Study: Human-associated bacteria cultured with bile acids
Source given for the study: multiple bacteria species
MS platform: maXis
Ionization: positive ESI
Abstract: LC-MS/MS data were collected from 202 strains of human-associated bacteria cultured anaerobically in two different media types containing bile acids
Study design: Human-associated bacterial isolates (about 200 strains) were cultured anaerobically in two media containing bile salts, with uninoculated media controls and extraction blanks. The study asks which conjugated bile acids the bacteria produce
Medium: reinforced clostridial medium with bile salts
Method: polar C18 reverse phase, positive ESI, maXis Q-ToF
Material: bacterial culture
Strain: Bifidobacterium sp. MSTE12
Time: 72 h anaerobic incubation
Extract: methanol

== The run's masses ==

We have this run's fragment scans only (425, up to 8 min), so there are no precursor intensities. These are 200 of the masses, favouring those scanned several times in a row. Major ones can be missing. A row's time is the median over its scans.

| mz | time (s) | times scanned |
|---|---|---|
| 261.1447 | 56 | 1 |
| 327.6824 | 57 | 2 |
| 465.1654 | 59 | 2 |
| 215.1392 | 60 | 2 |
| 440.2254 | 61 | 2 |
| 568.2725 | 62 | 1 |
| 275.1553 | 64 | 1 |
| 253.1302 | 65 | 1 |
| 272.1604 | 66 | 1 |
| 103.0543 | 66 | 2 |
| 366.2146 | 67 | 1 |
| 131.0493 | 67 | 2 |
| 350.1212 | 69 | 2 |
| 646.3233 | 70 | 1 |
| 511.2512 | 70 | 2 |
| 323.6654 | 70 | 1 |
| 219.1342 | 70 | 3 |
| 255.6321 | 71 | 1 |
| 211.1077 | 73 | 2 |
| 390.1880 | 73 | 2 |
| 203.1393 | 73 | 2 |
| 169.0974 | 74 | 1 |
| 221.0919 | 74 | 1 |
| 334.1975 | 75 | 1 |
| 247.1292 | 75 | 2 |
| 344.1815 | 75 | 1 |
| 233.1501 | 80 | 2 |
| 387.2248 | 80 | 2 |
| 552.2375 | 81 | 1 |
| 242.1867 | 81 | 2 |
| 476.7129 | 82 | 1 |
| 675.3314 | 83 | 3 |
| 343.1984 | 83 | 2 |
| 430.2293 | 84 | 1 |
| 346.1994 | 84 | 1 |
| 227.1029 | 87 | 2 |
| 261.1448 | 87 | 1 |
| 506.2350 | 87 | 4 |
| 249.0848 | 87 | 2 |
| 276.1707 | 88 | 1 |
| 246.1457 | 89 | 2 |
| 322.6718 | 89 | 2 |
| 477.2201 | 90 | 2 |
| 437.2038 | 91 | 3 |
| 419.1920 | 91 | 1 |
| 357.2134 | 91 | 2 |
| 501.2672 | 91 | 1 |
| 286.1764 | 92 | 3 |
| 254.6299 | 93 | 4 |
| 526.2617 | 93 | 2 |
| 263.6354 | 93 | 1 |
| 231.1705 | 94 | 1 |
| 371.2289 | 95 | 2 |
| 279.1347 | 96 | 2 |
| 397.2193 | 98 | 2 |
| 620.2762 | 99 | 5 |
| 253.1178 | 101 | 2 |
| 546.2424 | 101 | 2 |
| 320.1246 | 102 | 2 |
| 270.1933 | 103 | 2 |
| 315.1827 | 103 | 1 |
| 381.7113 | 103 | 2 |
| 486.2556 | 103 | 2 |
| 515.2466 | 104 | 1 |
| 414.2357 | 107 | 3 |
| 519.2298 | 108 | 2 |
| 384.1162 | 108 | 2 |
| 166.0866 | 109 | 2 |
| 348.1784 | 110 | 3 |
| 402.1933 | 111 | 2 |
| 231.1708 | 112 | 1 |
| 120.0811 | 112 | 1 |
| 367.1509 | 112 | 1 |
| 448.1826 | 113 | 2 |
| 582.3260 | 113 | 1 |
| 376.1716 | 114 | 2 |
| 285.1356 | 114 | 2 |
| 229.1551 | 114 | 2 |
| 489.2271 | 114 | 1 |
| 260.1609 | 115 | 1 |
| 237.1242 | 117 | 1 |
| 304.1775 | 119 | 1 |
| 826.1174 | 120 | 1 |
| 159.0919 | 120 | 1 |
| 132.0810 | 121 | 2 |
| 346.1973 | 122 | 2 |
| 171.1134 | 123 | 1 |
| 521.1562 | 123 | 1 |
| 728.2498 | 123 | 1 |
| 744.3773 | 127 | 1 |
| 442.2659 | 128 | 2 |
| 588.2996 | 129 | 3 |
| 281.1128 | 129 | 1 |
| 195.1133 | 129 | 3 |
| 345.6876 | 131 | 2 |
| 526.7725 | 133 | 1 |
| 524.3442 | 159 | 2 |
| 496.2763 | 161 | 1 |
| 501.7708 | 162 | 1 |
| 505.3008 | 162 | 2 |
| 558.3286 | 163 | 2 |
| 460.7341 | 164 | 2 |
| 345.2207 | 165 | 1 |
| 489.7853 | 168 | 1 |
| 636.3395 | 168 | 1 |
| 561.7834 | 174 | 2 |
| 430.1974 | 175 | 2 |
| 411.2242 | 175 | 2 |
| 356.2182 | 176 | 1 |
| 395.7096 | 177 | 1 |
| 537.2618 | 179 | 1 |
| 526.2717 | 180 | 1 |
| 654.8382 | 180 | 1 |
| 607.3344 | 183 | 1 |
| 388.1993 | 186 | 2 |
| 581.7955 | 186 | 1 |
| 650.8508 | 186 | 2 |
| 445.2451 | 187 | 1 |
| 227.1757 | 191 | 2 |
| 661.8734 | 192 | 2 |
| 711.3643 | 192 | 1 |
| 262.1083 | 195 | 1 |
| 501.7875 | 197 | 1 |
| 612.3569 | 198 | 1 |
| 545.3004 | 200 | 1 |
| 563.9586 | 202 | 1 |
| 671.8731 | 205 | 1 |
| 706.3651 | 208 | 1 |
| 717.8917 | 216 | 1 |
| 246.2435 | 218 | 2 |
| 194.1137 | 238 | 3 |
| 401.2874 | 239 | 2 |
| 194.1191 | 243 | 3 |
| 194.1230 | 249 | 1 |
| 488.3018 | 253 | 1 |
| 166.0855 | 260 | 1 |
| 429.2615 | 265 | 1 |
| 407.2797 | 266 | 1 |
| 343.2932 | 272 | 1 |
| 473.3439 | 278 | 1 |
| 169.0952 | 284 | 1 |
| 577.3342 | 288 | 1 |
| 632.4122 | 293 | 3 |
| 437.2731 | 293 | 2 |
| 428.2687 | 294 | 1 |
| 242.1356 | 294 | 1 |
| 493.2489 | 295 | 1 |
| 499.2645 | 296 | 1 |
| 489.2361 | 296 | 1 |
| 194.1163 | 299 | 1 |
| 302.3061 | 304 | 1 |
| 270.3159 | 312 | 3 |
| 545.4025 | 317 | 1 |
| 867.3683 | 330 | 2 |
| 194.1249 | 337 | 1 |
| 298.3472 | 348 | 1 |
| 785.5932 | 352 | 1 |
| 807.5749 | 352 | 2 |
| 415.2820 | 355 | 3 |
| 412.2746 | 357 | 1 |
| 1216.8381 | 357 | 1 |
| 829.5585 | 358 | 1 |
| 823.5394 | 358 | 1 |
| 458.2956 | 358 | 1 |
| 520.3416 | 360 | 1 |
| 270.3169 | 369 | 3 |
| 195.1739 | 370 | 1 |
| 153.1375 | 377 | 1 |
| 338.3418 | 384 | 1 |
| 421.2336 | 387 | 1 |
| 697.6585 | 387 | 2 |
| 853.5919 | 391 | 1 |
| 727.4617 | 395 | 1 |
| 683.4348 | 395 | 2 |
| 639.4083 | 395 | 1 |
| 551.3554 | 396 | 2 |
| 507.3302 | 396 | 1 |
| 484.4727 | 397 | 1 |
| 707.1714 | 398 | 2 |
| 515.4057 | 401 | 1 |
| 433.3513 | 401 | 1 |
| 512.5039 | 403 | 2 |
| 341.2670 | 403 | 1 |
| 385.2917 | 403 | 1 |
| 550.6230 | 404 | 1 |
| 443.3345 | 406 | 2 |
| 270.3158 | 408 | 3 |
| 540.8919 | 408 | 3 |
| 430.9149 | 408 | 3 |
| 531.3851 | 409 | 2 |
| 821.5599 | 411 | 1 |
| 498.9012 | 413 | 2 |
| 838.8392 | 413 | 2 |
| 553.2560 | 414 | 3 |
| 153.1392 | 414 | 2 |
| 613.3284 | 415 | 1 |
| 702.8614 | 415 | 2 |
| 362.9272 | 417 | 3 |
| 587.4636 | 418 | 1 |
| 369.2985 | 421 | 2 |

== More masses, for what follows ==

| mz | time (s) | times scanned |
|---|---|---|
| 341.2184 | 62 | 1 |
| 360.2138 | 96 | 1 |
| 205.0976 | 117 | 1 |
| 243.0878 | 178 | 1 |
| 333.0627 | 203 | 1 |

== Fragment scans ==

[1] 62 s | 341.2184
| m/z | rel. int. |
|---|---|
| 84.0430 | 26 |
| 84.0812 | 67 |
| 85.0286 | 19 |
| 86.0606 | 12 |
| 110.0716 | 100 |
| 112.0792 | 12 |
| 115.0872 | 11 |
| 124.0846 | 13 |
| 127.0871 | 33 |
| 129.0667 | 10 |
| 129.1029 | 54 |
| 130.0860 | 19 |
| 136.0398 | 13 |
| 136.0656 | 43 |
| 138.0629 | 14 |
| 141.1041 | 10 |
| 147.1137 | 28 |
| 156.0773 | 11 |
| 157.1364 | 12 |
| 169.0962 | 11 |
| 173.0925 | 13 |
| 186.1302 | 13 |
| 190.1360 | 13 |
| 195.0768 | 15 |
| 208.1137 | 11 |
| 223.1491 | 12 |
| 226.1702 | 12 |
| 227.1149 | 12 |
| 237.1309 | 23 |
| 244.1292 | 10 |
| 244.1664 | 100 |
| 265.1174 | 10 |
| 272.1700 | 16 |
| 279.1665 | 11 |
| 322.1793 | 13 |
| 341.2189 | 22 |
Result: Tentatively prolylprolyllysine, NCCCCC(NC(=O)C1CCCN1C(=O)C1CCCN1)C(=O)O or a related isomer (C16H28N4O4, [M+H]+). This scan alone may not settle the call. (p = 0.69).
Ranked candidates for C16H28N4O4 [M+H]+: prolylprolyllysine, NCCCCC(NC(=O)C1CCCN1C(=O)C1CCCN1)C(=O)O 32%; other 68%
Annotated peaks: 84.0812 C5H10N+; 85.0286 C4H5O2+; 86.0606 C4H8NO+; 110.0716 C5H8N3+; 115.0872 C5H11N2O+; 127.0871 C6H11N2O+; 129.0667 C5H9N2O2+; 129.1029 C6H13N2O+; 130.0860 C6H12NO2+; 136.0398 C7H6NO2+; 147.1137 C6H15N2O2+; 156.0773 C6H10N3O2+; 169.0962 C8H13N2O2+; 173.0925 C7H13N2O3+; 190.1360 C13H18O+•; 195.0768 C9H11N2O3+; 244.1292 C10H18N3O4+ loss of C6H11N; 244.1664 C11H22N3O3+ loss of C5H7NO; 341.2189 C16H29N4O4+ precursor

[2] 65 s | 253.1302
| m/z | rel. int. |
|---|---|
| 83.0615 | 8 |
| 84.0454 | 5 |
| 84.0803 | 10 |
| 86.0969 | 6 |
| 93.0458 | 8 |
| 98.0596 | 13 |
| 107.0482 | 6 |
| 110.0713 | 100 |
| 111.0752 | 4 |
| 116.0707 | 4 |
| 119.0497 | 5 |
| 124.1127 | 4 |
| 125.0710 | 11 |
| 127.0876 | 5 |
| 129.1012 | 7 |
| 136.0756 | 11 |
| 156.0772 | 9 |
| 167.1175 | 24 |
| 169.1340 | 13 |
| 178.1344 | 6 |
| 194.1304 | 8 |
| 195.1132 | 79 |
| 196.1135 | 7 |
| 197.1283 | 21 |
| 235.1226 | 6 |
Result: Tentatively Pro-His, O=C(O)C(Cc1cnc[nH]1)NC(=O)C1CCCN1 or a related isomer (C11H16N4O3, [M+H]+). (p = 0.51).
Ranked candidates for C11H16N4O3 [M+H]+: Pro-His, O=C(O)C(Cc1cnc[nH]1)NC(=O)C1CCCN1 39%; Histidylproline, NC(Cc1c[nH]cn1)C(=O)N1CCCC1C(=O)O 6%; other 55%
Annotated peaks: 84.0803 C5H10N+; 86.0969 C5H12N+; 98.0596 C5H8NO+; 107.0482 C7H7O+; 110.0713 C5H8N3+; 116.0707 C5H10NO2+; 119.0497 C8H7O+; 124.1127 C8H14N+; 125.0710 C6H9N2O+; 136.0756 C8H10NO+; 156.0772 C6H10N3O2+ loss of C5H7NO; 167.1175 C9H15N2O+ loss of C2H2N2O2; 169.1340 C9H17N2O+ loss of C2N2O2; 178.1344 C10H16N3+ loss of CHNO3; 195.1132 C10H15N2O2+ loss of CH2N2O; 197.1283 C10H17N2O2+ loss of CN2O

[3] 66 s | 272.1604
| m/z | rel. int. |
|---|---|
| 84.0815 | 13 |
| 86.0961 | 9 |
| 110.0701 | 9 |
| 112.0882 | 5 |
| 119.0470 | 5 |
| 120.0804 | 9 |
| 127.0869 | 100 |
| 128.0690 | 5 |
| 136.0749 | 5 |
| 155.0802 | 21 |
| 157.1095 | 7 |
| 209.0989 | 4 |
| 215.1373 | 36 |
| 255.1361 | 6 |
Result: Tentatively Gly-Pro-Val, CC(C)C(NC(=O)C1CCCN1C(=O)CN)C(=O)O or a related isomer (C12H21N3O4, [M+H]+). (p = 0.65).
Annotated peaks: 84.0815 C5H10N+; 86.0961 C5H12N+; 120.0804 C8H10N+; 127.0869 C6H11N2O+; 136.0749 C8H10NO+

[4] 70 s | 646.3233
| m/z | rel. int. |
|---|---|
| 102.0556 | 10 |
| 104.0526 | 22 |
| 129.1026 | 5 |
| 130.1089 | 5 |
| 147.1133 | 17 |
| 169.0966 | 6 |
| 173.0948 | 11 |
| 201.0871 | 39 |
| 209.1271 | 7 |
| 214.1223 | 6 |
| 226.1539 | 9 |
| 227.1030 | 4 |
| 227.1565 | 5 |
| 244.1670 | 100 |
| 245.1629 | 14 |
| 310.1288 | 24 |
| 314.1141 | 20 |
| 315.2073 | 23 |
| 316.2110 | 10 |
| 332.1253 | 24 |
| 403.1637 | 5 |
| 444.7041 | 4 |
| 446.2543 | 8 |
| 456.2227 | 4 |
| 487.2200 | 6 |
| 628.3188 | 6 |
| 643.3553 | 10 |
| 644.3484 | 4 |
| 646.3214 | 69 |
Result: Tentatively CSCCC(NC(=O)C(C)NC(=O)C(N)CCC(=O)O)C(=O)NC(C)C(=O)N1CCCC1C(=O)NC(CCCCN)C(=O)O or a related isomer (C27H47N7O9S, [M+H]+). (p = 0.69).
Annotated peaks: 102.0556 C4H8NO2+; 104.0526 C4H10NS+; 129.1026 C6H13N2O+; 147.1133 C6H15N2O2+; 169.0966 C8H13N2O2+; 173.0948 C10H11N3+•; 214.1223 C14H16NO+; 227.1565 C12H23N2S+; 315.2073 C19H27N2O2+; 403.1637 C16H27N4O6S+; 646.3214 C27H48N7O9S+ precursor

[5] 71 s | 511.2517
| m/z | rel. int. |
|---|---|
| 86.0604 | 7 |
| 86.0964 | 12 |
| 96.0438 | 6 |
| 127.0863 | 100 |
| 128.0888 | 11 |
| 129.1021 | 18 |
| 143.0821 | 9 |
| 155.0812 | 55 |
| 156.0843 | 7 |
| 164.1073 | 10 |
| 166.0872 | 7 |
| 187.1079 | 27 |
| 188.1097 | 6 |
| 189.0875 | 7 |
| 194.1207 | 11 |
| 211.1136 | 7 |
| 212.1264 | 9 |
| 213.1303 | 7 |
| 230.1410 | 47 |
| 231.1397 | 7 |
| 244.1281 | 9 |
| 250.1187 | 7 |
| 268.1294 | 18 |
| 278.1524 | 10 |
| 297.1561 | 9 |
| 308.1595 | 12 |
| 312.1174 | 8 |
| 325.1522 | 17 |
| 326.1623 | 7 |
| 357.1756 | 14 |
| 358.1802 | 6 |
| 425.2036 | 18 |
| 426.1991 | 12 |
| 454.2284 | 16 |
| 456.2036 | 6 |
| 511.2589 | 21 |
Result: Tentatively CC(NC(=O)C1CCCN1C(=O)CNC(=O)C1CC(O)CN1C(=O)C1CCCN1C(=O)CN)C(=O)O or a related isomer (C22H34N6O8, [M+H]+). (p = 0.67).
Annotated peaks: 86.0604 C4H8NO+; 86.0964 C5H12N+; 96.0438 C5H6NO+; 127.0863 C6H11N2O+; 129.1021 C6H13N2O+; 143.0821 C6H11N2O2+; 155.0812 C7H11N2O2+; 164.1073 C10H14NO+; 166.0872 C9H12NO2+; 187.1079 C8H15N2O3+; 250.1187 C12H16N3O3+; 268.1294 C12H18N3O4+; 308.1595 C15H22N3O4+; 357.1756 C15H25N4O6+; 425.2036 C19H29N4O7+ loss of C3H6N2O; 426.1991 C18H28N5O7+ loss of C4H7NO; 454.2284 C20H32N5O7+ loss of C2H3NO

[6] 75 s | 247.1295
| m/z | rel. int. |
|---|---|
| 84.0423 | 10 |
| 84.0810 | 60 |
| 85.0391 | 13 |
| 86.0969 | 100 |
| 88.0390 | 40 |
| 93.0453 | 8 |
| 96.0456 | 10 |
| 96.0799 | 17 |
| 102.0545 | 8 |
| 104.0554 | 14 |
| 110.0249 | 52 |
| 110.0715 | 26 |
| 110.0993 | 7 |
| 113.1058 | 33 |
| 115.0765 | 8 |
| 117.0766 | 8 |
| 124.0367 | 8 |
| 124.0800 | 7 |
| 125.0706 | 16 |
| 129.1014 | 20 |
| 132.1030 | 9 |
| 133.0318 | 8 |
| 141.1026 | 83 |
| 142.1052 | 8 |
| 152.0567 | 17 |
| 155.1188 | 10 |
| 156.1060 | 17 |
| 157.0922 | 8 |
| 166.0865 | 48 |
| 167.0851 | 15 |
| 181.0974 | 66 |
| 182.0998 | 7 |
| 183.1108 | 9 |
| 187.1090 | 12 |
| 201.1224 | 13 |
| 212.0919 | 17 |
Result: Tentatively aspartylleucine, CC(C)CC(NC(=O)C(N)CC(=O)O)C(=O)O or a related isomer (C10H18N2O5, [M+H]+). (p = 0.57).
Annotated peaks: 84.0810 C5H10N+; 85.0391 C3H5N2O+; 86.0969 C5H12N+; 88.0390 C3H6NO2+; 93.0453 C5H5N2+; 96.0799 C6H10N+; 102.0545 C4H8NO2+; 125.0706 C6H9N2O+; 129.1014 C6H13N2O+; 141.1026 C7H13N2O+; 155.1188 C8H15N2O+ loss of C2H4O4; 166.0865 C9H12NO2+; 181.0974 C9H13N2O2+; 201.1224 C9H17N2O3+ loss of CH2O2; 212.0919 C10H14NO4+ loss of H2O + NH3

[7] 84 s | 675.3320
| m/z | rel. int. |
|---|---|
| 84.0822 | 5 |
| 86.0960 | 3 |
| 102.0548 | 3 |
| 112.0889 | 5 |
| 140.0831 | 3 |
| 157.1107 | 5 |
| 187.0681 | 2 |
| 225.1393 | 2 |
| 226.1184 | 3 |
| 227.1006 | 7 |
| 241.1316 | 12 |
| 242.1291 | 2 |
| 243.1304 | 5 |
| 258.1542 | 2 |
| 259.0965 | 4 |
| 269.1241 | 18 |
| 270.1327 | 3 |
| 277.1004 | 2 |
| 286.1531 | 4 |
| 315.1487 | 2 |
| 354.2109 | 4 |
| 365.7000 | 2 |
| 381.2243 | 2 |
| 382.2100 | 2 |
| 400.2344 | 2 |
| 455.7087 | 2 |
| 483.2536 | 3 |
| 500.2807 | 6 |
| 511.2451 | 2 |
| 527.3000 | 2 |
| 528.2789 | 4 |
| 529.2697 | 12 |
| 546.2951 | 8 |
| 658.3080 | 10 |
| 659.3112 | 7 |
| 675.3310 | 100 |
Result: Ion C27H47N8O12+, likely [M+H]+ of C27H46N8O12; structure open. This scan alone may not settle the call. (p = 0.81).
Ranked candidates for C27H46N8O12 [M+H]+: CC(C)CC(NC(=O)C(CCC(=O)O)NC(=O)C(N)CCCN=C(N)N)C(=O)NC(CCC(=O)O)C(=O)NC(CCC(=O)O)C(=O)O 12%; CCC(C)C(NC(=O)C(CCC(=O)O)NC(=O)C(N)CCCNC(=N)N)C(=O)NC(CCC(=O)O)C(=O)NC(CCC(=O)O)C(=O)O (in silico) 3%; other 85%
Annotated peaks: 86.0960 C5H12N+; 102.0548 C4H8NO2+; 225.1393 C15H17N2+; 226.1184 C10H16N3O3+; 242.1291 C14H16N3O+; 258.1542 C8H18N8O2+•; 270.1327 C13H20NO5+; 315.1487 C21H19N2O+; 511.2451 C17H35N8O10+; 658.3080 C27H44N7O12+ loss of NH3; 659.3112 C27H45N7O12+•; 675.3310 C27H47N8O12+ precursor

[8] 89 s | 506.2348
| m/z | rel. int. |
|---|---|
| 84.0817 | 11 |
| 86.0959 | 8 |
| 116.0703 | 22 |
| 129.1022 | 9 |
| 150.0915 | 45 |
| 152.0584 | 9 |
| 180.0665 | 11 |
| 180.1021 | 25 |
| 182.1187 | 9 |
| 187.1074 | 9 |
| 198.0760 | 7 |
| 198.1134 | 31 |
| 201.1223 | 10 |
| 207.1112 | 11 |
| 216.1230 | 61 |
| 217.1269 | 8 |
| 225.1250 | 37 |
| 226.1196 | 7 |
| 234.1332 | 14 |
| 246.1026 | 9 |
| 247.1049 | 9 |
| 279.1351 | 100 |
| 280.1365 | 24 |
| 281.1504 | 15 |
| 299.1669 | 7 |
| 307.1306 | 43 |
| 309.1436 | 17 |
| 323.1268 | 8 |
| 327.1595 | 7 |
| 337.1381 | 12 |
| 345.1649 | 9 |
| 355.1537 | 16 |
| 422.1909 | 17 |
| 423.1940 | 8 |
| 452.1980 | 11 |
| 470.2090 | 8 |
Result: Ion C21H36N3O11+, likely [M+H]+ of C21H35N3O11; structure open. (p = 0.75).
Ranked candidates for C21H35N3O11 [M+H]+: CC(C)C(NCC(=O)C(O)C(O)C(O)CO)C(=O)NC(CCC(=O)O)C(=O)N1CCCC1C(=O)O (in silico) 13%; other 87%
Annotated peaks: 84.0817 C5H10N+; 86.0959 C5H12N+; 116.0703 C5H10NO2+; 129.1022 C6H13N2O+; 150.0915 C9H12NO+; 180.0665 C9H10NO3+; 180.1021 C10H14NO2+; 187.1074 C8H15N2O3+; 198.0760 C9H12NO4+; 198.1134 C10H16NO3+; 201.1223 C9H17N2O3+; 216.1230 C10H18NO4+; 225.1250 C14H15N3+•; 226.1196 C10H16N3O3+; 234.1332 C10H20NO5+; 246.1026 C16H12N3+; 279.1351 C14H19N2O4+; 281.1504 C14H21N2O4+; 309.1436 C15H21N2O5+; 327.1595 C20H23O4+; 345.1649 C15H25N2O7+; 355.1537 C19H21N3O4+•; 422.1909 C20H28N3O7+; 452.1980 C18H32N2O11+•

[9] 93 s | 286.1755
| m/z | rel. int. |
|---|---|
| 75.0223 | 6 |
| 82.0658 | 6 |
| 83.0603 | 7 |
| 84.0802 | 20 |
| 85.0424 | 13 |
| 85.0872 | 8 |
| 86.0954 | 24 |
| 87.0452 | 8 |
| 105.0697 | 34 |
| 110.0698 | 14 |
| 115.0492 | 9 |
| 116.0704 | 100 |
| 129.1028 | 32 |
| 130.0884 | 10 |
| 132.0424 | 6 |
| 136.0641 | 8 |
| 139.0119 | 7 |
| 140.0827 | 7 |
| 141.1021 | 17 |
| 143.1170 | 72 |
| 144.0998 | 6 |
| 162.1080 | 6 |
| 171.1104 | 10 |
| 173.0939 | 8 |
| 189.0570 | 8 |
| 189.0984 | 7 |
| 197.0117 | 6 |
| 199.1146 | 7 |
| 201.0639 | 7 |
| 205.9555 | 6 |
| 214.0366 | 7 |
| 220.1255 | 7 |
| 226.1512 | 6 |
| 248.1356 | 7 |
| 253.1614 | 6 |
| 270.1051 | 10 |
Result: Ion C13H24N3O4+, likely [M+H]+ of C13H23N3O4; structure open. (p = 0.87).
Ranked candidates for C13H23N3O4 [M+H]+: CC(C)CC(N)C(=O)NCC(=O)N1CCCC1C(=O)O 15%; Ile-Gly-Pro, CCC(C)C(N)C(=O)NCC(=O)N1CCCC1C(=O)O 10%; Gly-Leu-Pro, CC(C)CC(NC(=O)CN)C(=O)N1CCCC1C(=O)O 9%; Gly-Ile-Pro, CCC(C)C(NC(=O)CN)C(=O)N1CCCC1C(=O)O 8%; Val-Ala-Pro, CC(NC(=O)C(N)C(C)C)C(=O)N1CCCC1C(=O)O 7%; other 51%
Annotated peaks: 82.0658 C5H8N+; 83.0603 C4H7N2+; 84.0802 C5H10N+; 105.0697 C8H9+; 116.0704 C5H10NO2+; 129.1028 C6H13N2O+; 140.0827 C6H10N3O+; 141.1021 C7H13N2O+; 143.1170 C7H15N2O+

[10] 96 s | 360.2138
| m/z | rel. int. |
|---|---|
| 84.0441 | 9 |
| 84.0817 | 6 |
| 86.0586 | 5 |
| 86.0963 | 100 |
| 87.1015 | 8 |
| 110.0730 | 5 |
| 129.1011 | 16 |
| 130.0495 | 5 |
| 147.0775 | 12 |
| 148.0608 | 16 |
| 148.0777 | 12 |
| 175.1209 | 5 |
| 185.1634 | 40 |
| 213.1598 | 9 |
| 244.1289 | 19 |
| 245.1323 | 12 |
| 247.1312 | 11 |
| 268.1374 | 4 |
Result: Tentatively Leu-Val-Glu, CC(C)CC(N)C(=O)NC(C(=O)NC(CCC(=O)O)C(=O)O)C(C)C or a related isomer (C16H29N3O6, [M+H]+). (p = 0.52).
Ranked candidates for C16H29N3O6 [M+H]+: Leu-Val-Glu, CC(C)CC(N)C(=O)NC(C(=O)NC(CCC(=O)O)C(=O)O)C(C)C 29%; Ile-Val-Glu, CCC(C)C(N)C(=O)NC(C(=O)NC(CCC(=O)O)C(=O)O)C(C)C 13%; other 58%
Annotated peaks: 84.0441 C4H6NO+; 84.0817 C5H10N+; 86.0963 C5H12N+; 130.0495 C5H8NO3+; 148.0608 C5H10NO4+; 213.1598 C11H21N2O2+; 244.1289 C10H18N3O4+; 247.1312 C13H17N3O2+•

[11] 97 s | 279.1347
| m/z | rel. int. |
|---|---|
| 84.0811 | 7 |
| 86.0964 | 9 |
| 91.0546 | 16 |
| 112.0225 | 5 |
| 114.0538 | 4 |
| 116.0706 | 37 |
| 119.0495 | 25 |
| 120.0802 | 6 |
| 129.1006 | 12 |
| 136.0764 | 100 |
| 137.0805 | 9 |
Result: C14H18N2O4, [M+H]+: tyrosyl-proline or an isomer (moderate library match). NC(Cc1ccc(O)cc1)C(=O)N1CCCC1C(=O)O.
Annotated peaks: 84.0811 C5H10N+; 86.0964 C5H12N+; 91.0546 C7H7+; 116.0706 C5H10NO2+; 119.0495 C8H7O+; 120.0802 C8H10N+; 136.0764 C8H10NO+

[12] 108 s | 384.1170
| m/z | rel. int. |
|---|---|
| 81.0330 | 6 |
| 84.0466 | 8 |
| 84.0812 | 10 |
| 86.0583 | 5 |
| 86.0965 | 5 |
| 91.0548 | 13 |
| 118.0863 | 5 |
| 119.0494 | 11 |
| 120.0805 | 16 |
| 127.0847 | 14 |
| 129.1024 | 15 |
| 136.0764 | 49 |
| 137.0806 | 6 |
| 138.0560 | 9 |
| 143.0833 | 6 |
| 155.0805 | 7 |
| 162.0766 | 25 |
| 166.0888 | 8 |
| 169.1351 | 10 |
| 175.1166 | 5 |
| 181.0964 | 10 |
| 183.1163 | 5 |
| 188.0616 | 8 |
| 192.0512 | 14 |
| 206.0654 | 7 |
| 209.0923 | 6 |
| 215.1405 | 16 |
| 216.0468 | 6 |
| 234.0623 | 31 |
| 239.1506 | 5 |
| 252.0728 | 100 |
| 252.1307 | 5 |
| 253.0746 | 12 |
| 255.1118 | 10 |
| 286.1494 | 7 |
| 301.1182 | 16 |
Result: [M+H]+ of C14H17N5O8, probably S-N6-succinyladenosine, O=C(O)CC(Nc1ncnc2c1ncn2C1OC(CO)C(O)C1O)C(=O)O. This scan alone may not settle the call. (p = 0.81).
Ranked candidates for C14H17N5O8 [M+H]+: S-N6-succinyladenosine, O=C(O)CC(Nc1ncnc2c1ncn2C1OC(CO)C(O)C1O)C(=O)O 81%; other 19%
Annotated peaks: 81.0330 C5H5O+; 84.0812 C5H10N+; 86.0965 C5H12N+; 91.0548 C7H7+; 118.0863 C5H12NO2+; 119.0494 C8H7O+; 120.0805 C8H10N+; 129.1024 C6H13N2O+; 136.0764 C8H10NO+; 181.0964 C9H13N2O2+; 206.0654 C7H12NO6+; 209.0923 C10H13N2O3+; 216.0468 C3H10N3O8+; 234.0623 C9H8N5O3+; 252.0728 C9H10N5O4+ from *n1cnc2c(NC(CC(=O)O)C(=O)O)ncnc21; 255.1118 C13H13N5O+•

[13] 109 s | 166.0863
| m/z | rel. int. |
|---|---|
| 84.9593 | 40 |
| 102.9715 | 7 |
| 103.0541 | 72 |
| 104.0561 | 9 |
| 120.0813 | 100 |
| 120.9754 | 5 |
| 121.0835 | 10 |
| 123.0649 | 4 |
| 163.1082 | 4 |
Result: [M+H]+ of C9H11NO2, probably Phenylalanine, NC(Cc1ccccc1)C(=O)O. This scan alone may not settle the call. (p = 0.82).
Ranked candidates for C9H11NO2 [M+H]+: Phenylalanine, NC(Cc1ccccc1)C(=O)O 82%; other 18%
Annotated peaks: 103.0541 C8H7+ loss of CH5NO2; 120.0813 C8H10N+ phenylalanine immonium

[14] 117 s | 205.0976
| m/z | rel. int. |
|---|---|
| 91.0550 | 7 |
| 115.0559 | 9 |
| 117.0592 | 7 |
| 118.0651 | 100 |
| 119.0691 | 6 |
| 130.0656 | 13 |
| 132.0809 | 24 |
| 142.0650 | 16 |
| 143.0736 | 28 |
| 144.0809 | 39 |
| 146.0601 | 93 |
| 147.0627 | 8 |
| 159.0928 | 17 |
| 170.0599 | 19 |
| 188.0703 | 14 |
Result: [M+H]+, C11H12N2O2, NC(Cc1c[nH]c2ccccc12)C(=O)O, Tryptophan [level 2].
Annotated peaks: 91.0550 C7H7+; 118.0651 C8H8N+ from *c1c[nH]c2ccccc12; 130.0656 C9H8N+ indolylmethyl (quinolinium); 132.0809 C9H10N+ from *Cc1c[nH]c2ccccc12; 142.0650 C10H8N+ loss of CH5NO2; 143.0736 C10H9N+•; 144.0809 C10H10N+ loss of CH3NO2; 146.0601 C9H8NO+ loss of C2H5NO; 170.0599 C11H8NO+ loss of H2O + NH3; 188.0703 C11H10NO2+ loss of NH3

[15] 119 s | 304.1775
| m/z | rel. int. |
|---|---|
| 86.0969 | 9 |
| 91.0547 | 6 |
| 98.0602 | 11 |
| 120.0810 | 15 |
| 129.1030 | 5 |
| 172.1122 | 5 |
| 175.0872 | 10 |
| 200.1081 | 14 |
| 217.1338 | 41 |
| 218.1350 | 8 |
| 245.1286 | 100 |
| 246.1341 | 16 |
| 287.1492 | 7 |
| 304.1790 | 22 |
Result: Likely N=C(N)NCCCC1NC(=O)C(Cc2ccccc2)NC1=O or a close isomer (C15H21N5O2, [M+H]+). (p = 0.74).
Annotated peaks: 86.0969 C5H12N+; 91.0547 C7H7+; 98.0602 C5H8NO+; 120.0810 C8H10N+; 129.1030 C6H13N2O+; 172.1122 C12H14N+; 175.0872 C10H11N2O+; 200.1081 C13H14NO+; 217.1338 C13H17N2O+ loss of C2H5N3O; 245.1286 C14H17N2O2+ loss of CH5N3; 287.1492 C15H19N4O2+ loss of NH3; 304.1790 C15H22N5O2+ precursor

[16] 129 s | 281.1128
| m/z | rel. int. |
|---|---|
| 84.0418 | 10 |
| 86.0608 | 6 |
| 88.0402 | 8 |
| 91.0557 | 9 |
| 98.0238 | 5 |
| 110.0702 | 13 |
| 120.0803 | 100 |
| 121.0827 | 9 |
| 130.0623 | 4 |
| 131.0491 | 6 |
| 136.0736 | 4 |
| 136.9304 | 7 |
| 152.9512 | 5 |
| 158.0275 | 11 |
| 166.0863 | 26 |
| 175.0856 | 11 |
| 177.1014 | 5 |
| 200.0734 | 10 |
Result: Tentatively Asp-Phe, NC(CC(=O)O)C(=O)NC(Cc1ccccc1)C(=O)O or a related isomer (C13H16N2O5, [M+H]+). (p = 0.56). Likely class: Carboxylic acids and derivatives.
Annotated peaks: 86.0608 C4H8NO+; 88.0402 C3H6NO2+; 98.0238 C4H4NO2+; 120.0803 C8H10N+; 131.0491 C9H7O+; 166.0863 C9H12NO2+; 175.0856 C10H11N2O+; 177.1014 C10H13N2O+

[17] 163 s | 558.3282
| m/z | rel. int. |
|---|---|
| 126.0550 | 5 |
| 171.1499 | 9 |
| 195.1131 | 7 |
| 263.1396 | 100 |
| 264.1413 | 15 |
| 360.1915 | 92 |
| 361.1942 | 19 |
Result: Likely CC(C)C(N)C(=O)NC(C(=O)N1CCCC1C(=O)N1CCCC1C(=O)NC(Cc1ccccc1)C(=O)O)C(C)C or a close isomer (C29H43N5O6, [M+H]+). (p = 0.78).
Annotated peaks: 126.0550 C6H8NO2+; 171.1499 C9H19N2O+; 195.1131 C10H15N2O2+; 263.1396 C14H19N2O3+; 360.1915 C19H26N3O4+

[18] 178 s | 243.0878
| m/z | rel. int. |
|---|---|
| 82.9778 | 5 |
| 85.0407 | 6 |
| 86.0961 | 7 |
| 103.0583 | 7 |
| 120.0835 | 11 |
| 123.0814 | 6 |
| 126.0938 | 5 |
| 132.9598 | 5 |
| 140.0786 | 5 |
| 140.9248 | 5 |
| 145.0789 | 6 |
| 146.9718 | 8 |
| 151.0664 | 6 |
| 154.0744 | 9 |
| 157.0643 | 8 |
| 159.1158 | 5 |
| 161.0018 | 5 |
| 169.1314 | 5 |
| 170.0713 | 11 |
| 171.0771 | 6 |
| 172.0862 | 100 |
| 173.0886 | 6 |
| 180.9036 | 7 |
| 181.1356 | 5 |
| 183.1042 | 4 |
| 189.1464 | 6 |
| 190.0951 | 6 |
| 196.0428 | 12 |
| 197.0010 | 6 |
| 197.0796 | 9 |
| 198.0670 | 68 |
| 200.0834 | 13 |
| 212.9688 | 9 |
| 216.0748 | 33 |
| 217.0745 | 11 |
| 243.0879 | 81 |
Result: [M+H]+ of C12H10N4O2, probably lumichrome, Cc1cc2nc3[nH]c(=O)[nH]c(=O)c3nc2cc1C. This scan alone may not settle the call. (p = 0.83).
Ranked candidates for C12H10N4O2 [M+H]+: lumichrome, Cc1cc2nc3[nH]c(=O)[nH]c(=O)c3nc2cc1C 83%; other 17%
Annotated peaks: 170.0713 C10H8N3+ loss of C2H3NO2; 172.0862 C10H10N3+ loss of C2HNO2; 198.0670 C11H8N3O+ loss of CH3NO; 243.0879 C12H11N4O2+ precursor

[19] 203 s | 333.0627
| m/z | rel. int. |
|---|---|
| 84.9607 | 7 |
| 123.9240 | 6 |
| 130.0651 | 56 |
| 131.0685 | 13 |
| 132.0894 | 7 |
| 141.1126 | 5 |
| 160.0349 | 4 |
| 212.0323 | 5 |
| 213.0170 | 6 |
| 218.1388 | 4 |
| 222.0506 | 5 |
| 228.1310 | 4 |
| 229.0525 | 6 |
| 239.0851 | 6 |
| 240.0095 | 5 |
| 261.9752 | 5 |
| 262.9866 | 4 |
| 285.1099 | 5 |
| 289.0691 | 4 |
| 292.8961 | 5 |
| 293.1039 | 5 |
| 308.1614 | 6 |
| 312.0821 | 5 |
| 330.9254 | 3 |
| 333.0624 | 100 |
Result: Tentatively Sulfadimethoxine, COc1cc(NS(=O)(=O)c2ccc(N)cc2)nc(OC)n1 (C12H14N4O4S, [M+Na]+). Another ion of the same compound would help confirm this. (p = 0.50).
Annotated peaks: 130.0651 C9H8N+; 160.0349 C4H6N3O4+; 212.0323 C10H7NNaO3+; 222.0506 C9H8N3O4+; 240.0095 C11H7NNaO2S+ loss of CH7N3O2; 333.0624 C12H14N4NaO4S+ precursor

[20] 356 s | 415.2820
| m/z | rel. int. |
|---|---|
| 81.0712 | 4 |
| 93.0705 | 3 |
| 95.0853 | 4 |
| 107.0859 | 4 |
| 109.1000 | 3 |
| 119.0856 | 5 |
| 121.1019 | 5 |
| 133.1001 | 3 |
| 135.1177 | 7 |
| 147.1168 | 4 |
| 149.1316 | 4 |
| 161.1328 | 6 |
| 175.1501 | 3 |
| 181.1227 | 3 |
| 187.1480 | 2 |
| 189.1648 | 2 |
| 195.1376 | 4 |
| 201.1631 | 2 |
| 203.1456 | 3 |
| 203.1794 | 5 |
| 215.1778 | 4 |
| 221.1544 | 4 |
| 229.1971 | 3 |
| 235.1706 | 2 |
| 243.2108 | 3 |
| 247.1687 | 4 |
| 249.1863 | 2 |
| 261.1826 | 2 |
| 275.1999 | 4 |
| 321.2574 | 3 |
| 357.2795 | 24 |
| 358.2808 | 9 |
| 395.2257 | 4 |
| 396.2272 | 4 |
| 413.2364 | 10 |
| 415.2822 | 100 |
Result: ChenoDeoxyCholic acid, CC(CCC(=O)O)C1CCC2C3C(O)CC4CC(O)CCC4(C)C3CCC12C or a close isomer (C24H40O4, [M+Na]+). (p = 0.94).
Annotated peaks: 93.0705 C7H9+; 95.0853 C7H11+; 107.0859 C8H11+; 119.0856 C9H11+; 121.1019 C9H13+; 135.1177 C10H15+; 147.1168 C11H15+; 149.1316 C11H17+; 161.1328 C12H17+; 181.1227 C11H17O2+; 187.1480 C14H19+; 189.1648 C14H21+; 195.1376 C12H19O2+; 201.1631 C15H21+; 203.1794 C15H23+; 221.1544 C14H21O2+; 235.1706 C15H23O2+; 243.2108 C18H27+; 247.1687 C16H23O2+; 249.1863 C16H25O2+; 261.1826 C15H26NaO2+; 275.1999 C18H27O2+; 321.2574 C24H33+; 357.2795 C24H37O2+; 415.2822 C24H40NaO4+ precursor

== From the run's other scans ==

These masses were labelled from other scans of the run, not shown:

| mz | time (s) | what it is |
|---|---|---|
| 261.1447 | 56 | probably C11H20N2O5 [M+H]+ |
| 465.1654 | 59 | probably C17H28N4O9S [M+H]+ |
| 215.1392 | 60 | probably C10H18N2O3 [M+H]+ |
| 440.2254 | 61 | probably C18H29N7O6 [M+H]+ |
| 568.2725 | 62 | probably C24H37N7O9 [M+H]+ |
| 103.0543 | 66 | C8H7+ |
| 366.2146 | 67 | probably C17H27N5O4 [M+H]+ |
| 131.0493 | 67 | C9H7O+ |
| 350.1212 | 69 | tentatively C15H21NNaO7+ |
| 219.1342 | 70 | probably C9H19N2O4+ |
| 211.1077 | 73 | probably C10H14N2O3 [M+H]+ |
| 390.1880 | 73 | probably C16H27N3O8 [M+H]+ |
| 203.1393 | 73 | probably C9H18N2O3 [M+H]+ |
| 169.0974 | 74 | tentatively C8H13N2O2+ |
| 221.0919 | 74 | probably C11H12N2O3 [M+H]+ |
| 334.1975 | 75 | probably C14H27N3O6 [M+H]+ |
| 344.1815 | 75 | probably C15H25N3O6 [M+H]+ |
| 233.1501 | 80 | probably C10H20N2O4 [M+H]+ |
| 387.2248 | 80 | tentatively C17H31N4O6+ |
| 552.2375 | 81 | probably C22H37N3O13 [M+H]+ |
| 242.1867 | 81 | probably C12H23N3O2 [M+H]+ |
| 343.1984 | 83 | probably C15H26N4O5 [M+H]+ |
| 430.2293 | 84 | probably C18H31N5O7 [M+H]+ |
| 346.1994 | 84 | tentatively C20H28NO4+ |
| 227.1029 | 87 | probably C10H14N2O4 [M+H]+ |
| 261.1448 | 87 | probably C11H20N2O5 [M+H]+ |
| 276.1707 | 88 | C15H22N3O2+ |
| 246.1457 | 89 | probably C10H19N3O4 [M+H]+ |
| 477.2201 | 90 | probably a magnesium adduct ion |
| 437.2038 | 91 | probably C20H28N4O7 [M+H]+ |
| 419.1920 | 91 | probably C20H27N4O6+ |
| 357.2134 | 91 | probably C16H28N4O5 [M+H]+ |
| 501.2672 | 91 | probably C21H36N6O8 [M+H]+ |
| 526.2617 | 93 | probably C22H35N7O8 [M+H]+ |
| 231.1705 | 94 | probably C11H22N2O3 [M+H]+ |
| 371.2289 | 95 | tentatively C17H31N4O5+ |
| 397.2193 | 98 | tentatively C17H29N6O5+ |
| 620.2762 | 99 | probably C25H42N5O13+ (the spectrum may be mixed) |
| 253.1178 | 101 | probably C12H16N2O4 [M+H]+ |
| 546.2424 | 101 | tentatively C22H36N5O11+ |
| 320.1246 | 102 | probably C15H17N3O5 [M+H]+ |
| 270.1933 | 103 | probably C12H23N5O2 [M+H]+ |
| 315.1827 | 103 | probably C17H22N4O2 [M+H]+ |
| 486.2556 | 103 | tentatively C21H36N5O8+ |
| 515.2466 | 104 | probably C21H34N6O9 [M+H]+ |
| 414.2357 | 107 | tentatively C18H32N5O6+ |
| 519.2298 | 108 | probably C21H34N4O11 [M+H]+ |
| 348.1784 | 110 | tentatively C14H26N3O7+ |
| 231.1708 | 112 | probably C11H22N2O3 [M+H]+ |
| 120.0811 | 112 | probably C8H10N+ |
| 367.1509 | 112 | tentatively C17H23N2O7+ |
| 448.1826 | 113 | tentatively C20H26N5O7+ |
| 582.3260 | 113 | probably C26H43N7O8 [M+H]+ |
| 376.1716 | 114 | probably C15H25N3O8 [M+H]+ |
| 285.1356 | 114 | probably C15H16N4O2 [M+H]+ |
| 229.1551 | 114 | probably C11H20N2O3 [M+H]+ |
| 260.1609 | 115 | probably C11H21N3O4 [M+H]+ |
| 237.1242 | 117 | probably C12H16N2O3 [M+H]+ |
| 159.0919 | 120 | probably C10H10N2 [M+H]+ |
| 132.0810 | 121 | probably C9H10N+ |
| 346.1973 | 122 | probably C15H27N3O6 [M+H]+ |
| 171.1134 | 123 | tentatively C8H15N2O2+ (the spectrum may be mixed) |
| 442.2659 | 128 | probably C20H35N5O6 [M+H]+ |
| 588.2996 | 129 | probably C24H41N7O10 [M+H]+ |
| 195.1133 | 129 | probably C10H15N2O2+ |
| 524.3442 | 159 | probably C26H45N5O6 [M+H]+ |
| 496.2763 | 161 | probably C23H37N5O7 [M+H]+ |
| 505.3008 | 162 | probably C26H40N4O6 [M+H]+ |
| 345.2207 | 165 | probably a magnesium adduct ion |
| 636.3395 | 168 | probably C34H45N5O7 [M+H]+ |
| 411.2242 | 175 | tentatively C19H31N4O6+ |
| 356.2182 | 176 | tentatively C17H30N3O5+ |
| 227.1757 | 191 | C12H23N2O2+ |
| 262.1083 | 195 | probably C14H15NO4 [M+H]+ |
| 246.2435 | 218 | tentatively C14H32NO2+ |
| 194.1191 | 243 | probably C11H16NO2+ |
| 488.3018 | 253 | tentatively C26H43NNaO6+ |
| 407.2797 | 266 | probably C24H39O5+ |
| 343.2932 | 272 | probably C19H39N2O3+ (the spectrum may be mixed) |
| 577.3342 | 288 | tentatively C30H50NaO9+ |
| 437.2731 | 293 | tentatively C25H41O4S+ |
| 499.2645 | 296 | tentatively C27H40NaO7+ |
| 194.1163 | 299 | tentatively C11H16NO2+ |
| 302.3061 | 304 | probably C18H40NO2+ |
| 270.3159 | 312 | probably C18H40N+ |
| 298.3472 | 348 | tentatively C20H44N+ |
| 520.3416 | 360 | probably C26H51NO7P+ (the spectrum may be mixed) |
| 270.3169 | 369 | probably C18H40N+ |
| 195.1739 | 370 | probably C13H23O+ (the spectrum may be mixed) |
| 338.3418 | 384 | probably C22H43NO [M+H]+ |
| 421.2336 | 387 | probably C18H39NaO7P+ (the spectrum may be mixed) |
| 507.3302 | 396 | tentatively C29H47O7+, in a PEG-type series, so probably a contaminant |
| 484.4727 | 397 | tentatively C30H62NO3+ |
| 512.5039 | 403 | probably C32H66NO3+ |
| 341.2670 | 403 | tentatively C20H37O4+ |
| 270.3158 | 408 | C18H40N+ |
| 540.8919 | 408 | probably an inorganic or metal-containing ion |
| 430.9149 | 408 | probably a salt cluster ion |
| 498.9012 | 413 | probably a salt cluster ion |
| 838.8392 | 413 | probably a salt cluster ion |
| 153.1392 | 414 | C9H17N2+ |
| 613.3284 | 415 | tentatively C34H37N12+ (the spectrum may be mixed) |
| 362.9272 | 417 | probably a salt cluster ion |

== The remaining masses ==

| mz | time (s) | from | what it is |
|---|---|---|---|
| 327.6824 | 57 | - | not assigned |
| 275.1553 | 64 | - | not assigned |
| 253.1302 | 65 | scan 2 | tentatively Pro-His or an isomer, C11H16N4O3 [M+H]+ |
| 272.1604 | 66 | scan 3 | tentatively Gly-Pro-Val or an isomer, C12H21N3O4 [M+H]+ |
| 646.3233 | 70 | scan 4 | tentatively CSCCC(NC(=O)C(C)NC(=O)C(N)CCC(=O)O)C(=O)NC(C)C(=O)N1CCCC1C(=O)NC(CCCCN)C(=O)O or an isomer, C27H47N7O9S [M+H]+ |
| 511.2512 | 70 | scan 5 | tentatively CC(NC(=O)C1CCCN1C(=O)CNC(=O)C1CC(O)CN1C(=O)C1CCCN1C(=O)CN)C(=O)O or an isomer, C22H34N6O8 [M+H]+ |
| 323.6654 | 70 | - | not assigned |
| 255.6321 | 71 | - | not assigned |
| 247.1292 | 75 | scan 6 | tentatively aspartylleucine or an isomer, C10H18N2O5 [M+H]+ |
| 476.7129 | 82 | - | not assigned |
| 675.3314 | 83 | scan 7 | probably C27H46N8O12 [M+H]+ |
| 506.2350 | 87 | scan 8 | probably C21H35N3O11 [M+H]+ |
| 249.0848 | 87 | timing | probably [M+Na]+ of the molecule that gives 227.1029 (C10H14N2O4) |
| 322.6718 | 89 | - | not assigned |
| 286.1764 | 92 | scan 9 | probably C13H23N3O4 [M+H]+ |
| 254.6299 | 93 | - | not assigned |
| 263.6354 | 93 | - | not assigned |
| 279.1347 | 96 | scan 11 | tentatively tyrosyl-proline or an isomer, C14H18N2O4 [M+H]+ |
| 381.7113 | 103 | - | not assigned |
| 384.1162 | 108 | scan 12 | likely S-N6-succinyladenosine, C14H17N5O8 [M+H]+ |
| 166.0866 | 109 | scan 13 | likely Phenylalanine, C9H11NO2 [M+H]+ |
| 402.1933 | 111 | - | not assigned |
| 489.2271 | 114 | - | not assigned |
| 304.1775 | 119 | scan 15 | likely N=C(N)NCCCC1NC(=O)C(Cc2ccccc2)NC1=O or an isomer, C15H21N5O2 [M+H]+ |
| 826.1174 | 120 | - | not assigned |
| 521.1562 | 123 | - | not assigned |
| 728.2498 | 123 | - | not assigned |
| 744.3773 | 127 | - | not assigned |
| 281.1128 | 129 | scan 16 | tentatively Asp-Phe or an isomer, C13H16N2O5 [M+H]+ |
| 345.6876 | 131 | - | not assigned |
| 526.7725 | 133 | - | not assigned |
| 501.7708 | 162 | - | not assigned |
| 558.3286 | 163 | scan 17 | likely CC(C)C(N)C(=O)NC(C(=O)N1CCCC1C(=O)N1CCCC1C(=O)NC(Cc1ccccc1)C(=O)O)C(C)C or an isomer, C29H43N5O6 [M+H]+ |
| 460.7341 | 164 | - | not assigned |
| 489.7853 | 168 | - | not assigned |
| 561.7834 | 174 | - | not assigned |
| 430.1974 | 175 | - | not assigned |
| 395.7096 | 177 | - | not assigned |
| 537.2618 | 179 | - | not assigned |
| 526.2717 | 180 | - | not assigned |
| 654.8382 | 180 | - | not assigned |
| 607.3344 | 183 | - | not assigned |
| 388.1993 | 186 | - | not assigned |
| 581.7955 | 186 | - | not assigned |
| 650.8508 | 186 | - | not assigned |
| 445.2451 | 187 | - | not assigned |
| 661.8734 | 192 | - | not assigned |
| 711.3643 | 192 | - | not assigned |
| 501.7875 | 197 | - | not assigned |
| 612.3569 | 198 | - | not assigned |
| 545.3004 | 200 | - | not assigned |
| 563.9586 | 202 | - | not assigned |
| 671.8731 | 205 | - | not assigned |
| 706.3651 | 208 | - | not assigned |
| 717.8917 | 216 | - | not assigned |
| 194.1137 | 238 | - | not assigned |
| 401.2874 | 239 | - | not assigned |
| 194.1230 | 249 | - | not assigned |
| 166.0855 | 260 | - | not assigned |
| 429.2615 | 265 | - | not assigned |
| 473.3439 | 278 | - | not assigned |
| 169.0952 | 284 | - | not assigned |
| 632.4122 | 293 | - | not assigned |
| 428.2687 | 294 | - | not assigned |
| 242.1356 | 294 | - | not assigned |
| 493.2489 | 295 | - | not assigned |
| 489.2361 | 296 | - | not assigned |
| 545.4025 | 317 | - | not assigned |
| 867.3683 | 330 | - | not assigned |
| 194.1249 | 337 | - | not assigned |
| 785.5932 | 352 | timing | probably [2M+H]+ of the molecule that gives 415.2820 (ChenoDeoxyCholic acid or an isomer) |
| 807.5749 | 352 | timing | probably [2M+Na]+ of the molecule that gives 415.2820 (ChenoDeoxyCholic acid or an isomer) |
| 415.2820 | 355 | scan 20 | ChenoDeoxyCholic acid or an isomer, C24H40O4 [M+Na]+ |
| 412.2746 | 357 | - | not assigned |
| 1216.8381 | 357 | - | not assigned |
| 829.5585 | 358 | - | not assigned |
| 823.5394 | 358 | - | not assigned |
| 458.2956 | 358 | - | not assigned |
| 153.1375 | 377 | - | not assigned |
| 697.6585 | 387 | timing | probably [2M+Na]+ of the molecule that gives 338.3418 (C22H43NO) |
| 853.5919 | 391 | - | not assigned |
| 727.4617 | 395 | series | probably an ethoxylated polymer, in a series 44.026 Da apart in neutral mass |
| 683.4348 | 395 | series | probably an ethoxylated polymer, in a series 44.026 Da apart in neutral mass |
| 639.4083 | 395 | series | probably an ethoxylated polymer, in a series 44.026 Da apart in neutral mass |
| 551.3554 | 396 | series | probably an ethoxylated polymer, in a series 44.026 Da apart in neutral mass |
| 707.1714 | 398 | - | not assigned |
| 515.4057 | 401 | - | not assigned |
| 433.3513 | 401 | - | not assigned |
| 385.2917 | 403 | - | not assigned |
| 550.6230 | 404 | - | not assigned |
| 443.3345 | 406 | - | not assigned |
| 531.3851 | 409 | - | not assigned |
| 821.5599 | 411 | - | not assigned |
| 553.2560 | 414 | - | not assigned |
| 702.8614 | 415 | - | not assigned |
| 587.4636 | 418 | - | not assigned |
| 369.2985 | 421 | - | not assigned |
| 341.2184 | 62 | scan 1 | tentatively prolylprolyllysine or an isomer, C16H28N4O4 [M+H]+ |
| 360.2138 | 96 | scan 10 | tentatively Leu-Val-Glu or an isomer, C16H29N3O6 [M+H]+ |
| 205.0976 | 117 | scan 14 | putatively Tryptophan, C11H12N2O2 [M+H]+ |
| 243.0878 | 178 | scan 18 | likely lumichrome, C12H10N4O2 [M+H]+ |
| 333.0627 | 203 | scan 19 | tentatively Sulfadimethoxine, C12H14N4O4S [M+Na]+, often an added standard |

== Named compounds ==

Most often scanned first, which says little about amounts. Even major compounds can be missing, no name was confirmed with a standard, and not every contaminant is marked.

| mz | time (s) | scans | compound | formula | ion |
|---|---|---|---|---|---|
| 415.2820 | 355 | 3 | ChenoDeoxyCholic acid or an isomer | C24H40O4 | [M+Na]+ |
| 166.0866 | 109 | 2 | likely Phenylalanine | C9H11NO2 | [M+H]+ |
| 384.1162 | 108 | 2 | likely S-N6-succinyladenosine | C14H17N5O8 | [M+H]+ |
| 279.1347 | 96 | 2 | tentatively tyrosyl-proline or an isomer | C14H18N2O4 | [M+H]+ |
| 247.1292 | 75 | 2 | tentatively aspartylleucine or an isomer | C10H18N2O5 | [M+H]+ |
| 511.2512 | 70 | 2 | tentatively CC(NC(=O)C1CCCN1C(=O)CNC(=O)C1CC(O)CN1C(=O)C1CCCN1C(=O)CN)C(=O)O or an isomer | C22H34N6O8 | [M+H]+ |
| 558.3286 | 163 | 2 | likely CC(C)C(N)C(=O)NC(C(=O)N1CCCC1C(=O)N1CCCC1C(=O)NC(Cc1ccccc1)C(=O)O)C(C)C or an isomer | C29H43N5O6 | [M+H]+ |
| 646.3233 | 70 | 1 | tentatively CSCCC(NC(=O)C(C)NC(=O)C(N)CCC(=O)O)C(=O)NC(C)C(=O)N1CCCC1C(=O)NC(CCCCN)C(=O)O or an isomer | C27H47N7O9S | [M+H]+ |
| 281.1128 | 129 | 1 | tentatively Asp-Phe or an isomer | C13H16N2O5 | [M+H]+ |
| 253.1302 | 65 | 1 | tentatively Pro-His or an isomer | C11H16N4O3 | [M+H]+ |
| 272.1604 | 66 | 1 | tentatively Gly-Pro-Val or an isomer | C12H21N3O4 | [M+H]+ |
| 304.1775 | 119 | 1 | likely N=C(N)NCCCC1NC(=O)C(Cc2ccccc2)NC1=O or an isomer | C15H21N5O2 | [M+H]+ |
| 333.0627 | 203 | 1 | tentatively Sulfadimethoxine, often an added standard | C12H14N4O4S | [M+Na]+ |
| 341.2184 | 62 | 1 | tentatively prolylprolyllysine or an isomer | C16H28N4O4 | [M+H]+ |
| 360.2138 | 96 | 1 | tentatively Leu-Val-Glu or an isomer | C16H29N3O6 | [M+H]+ |
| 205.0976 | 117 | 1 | putatively Tryptophan | C11H12N2O2 | [M+H]+ |
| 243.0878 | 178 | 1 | likely lumichrome | C12H10N4O2 | [M+H]+ |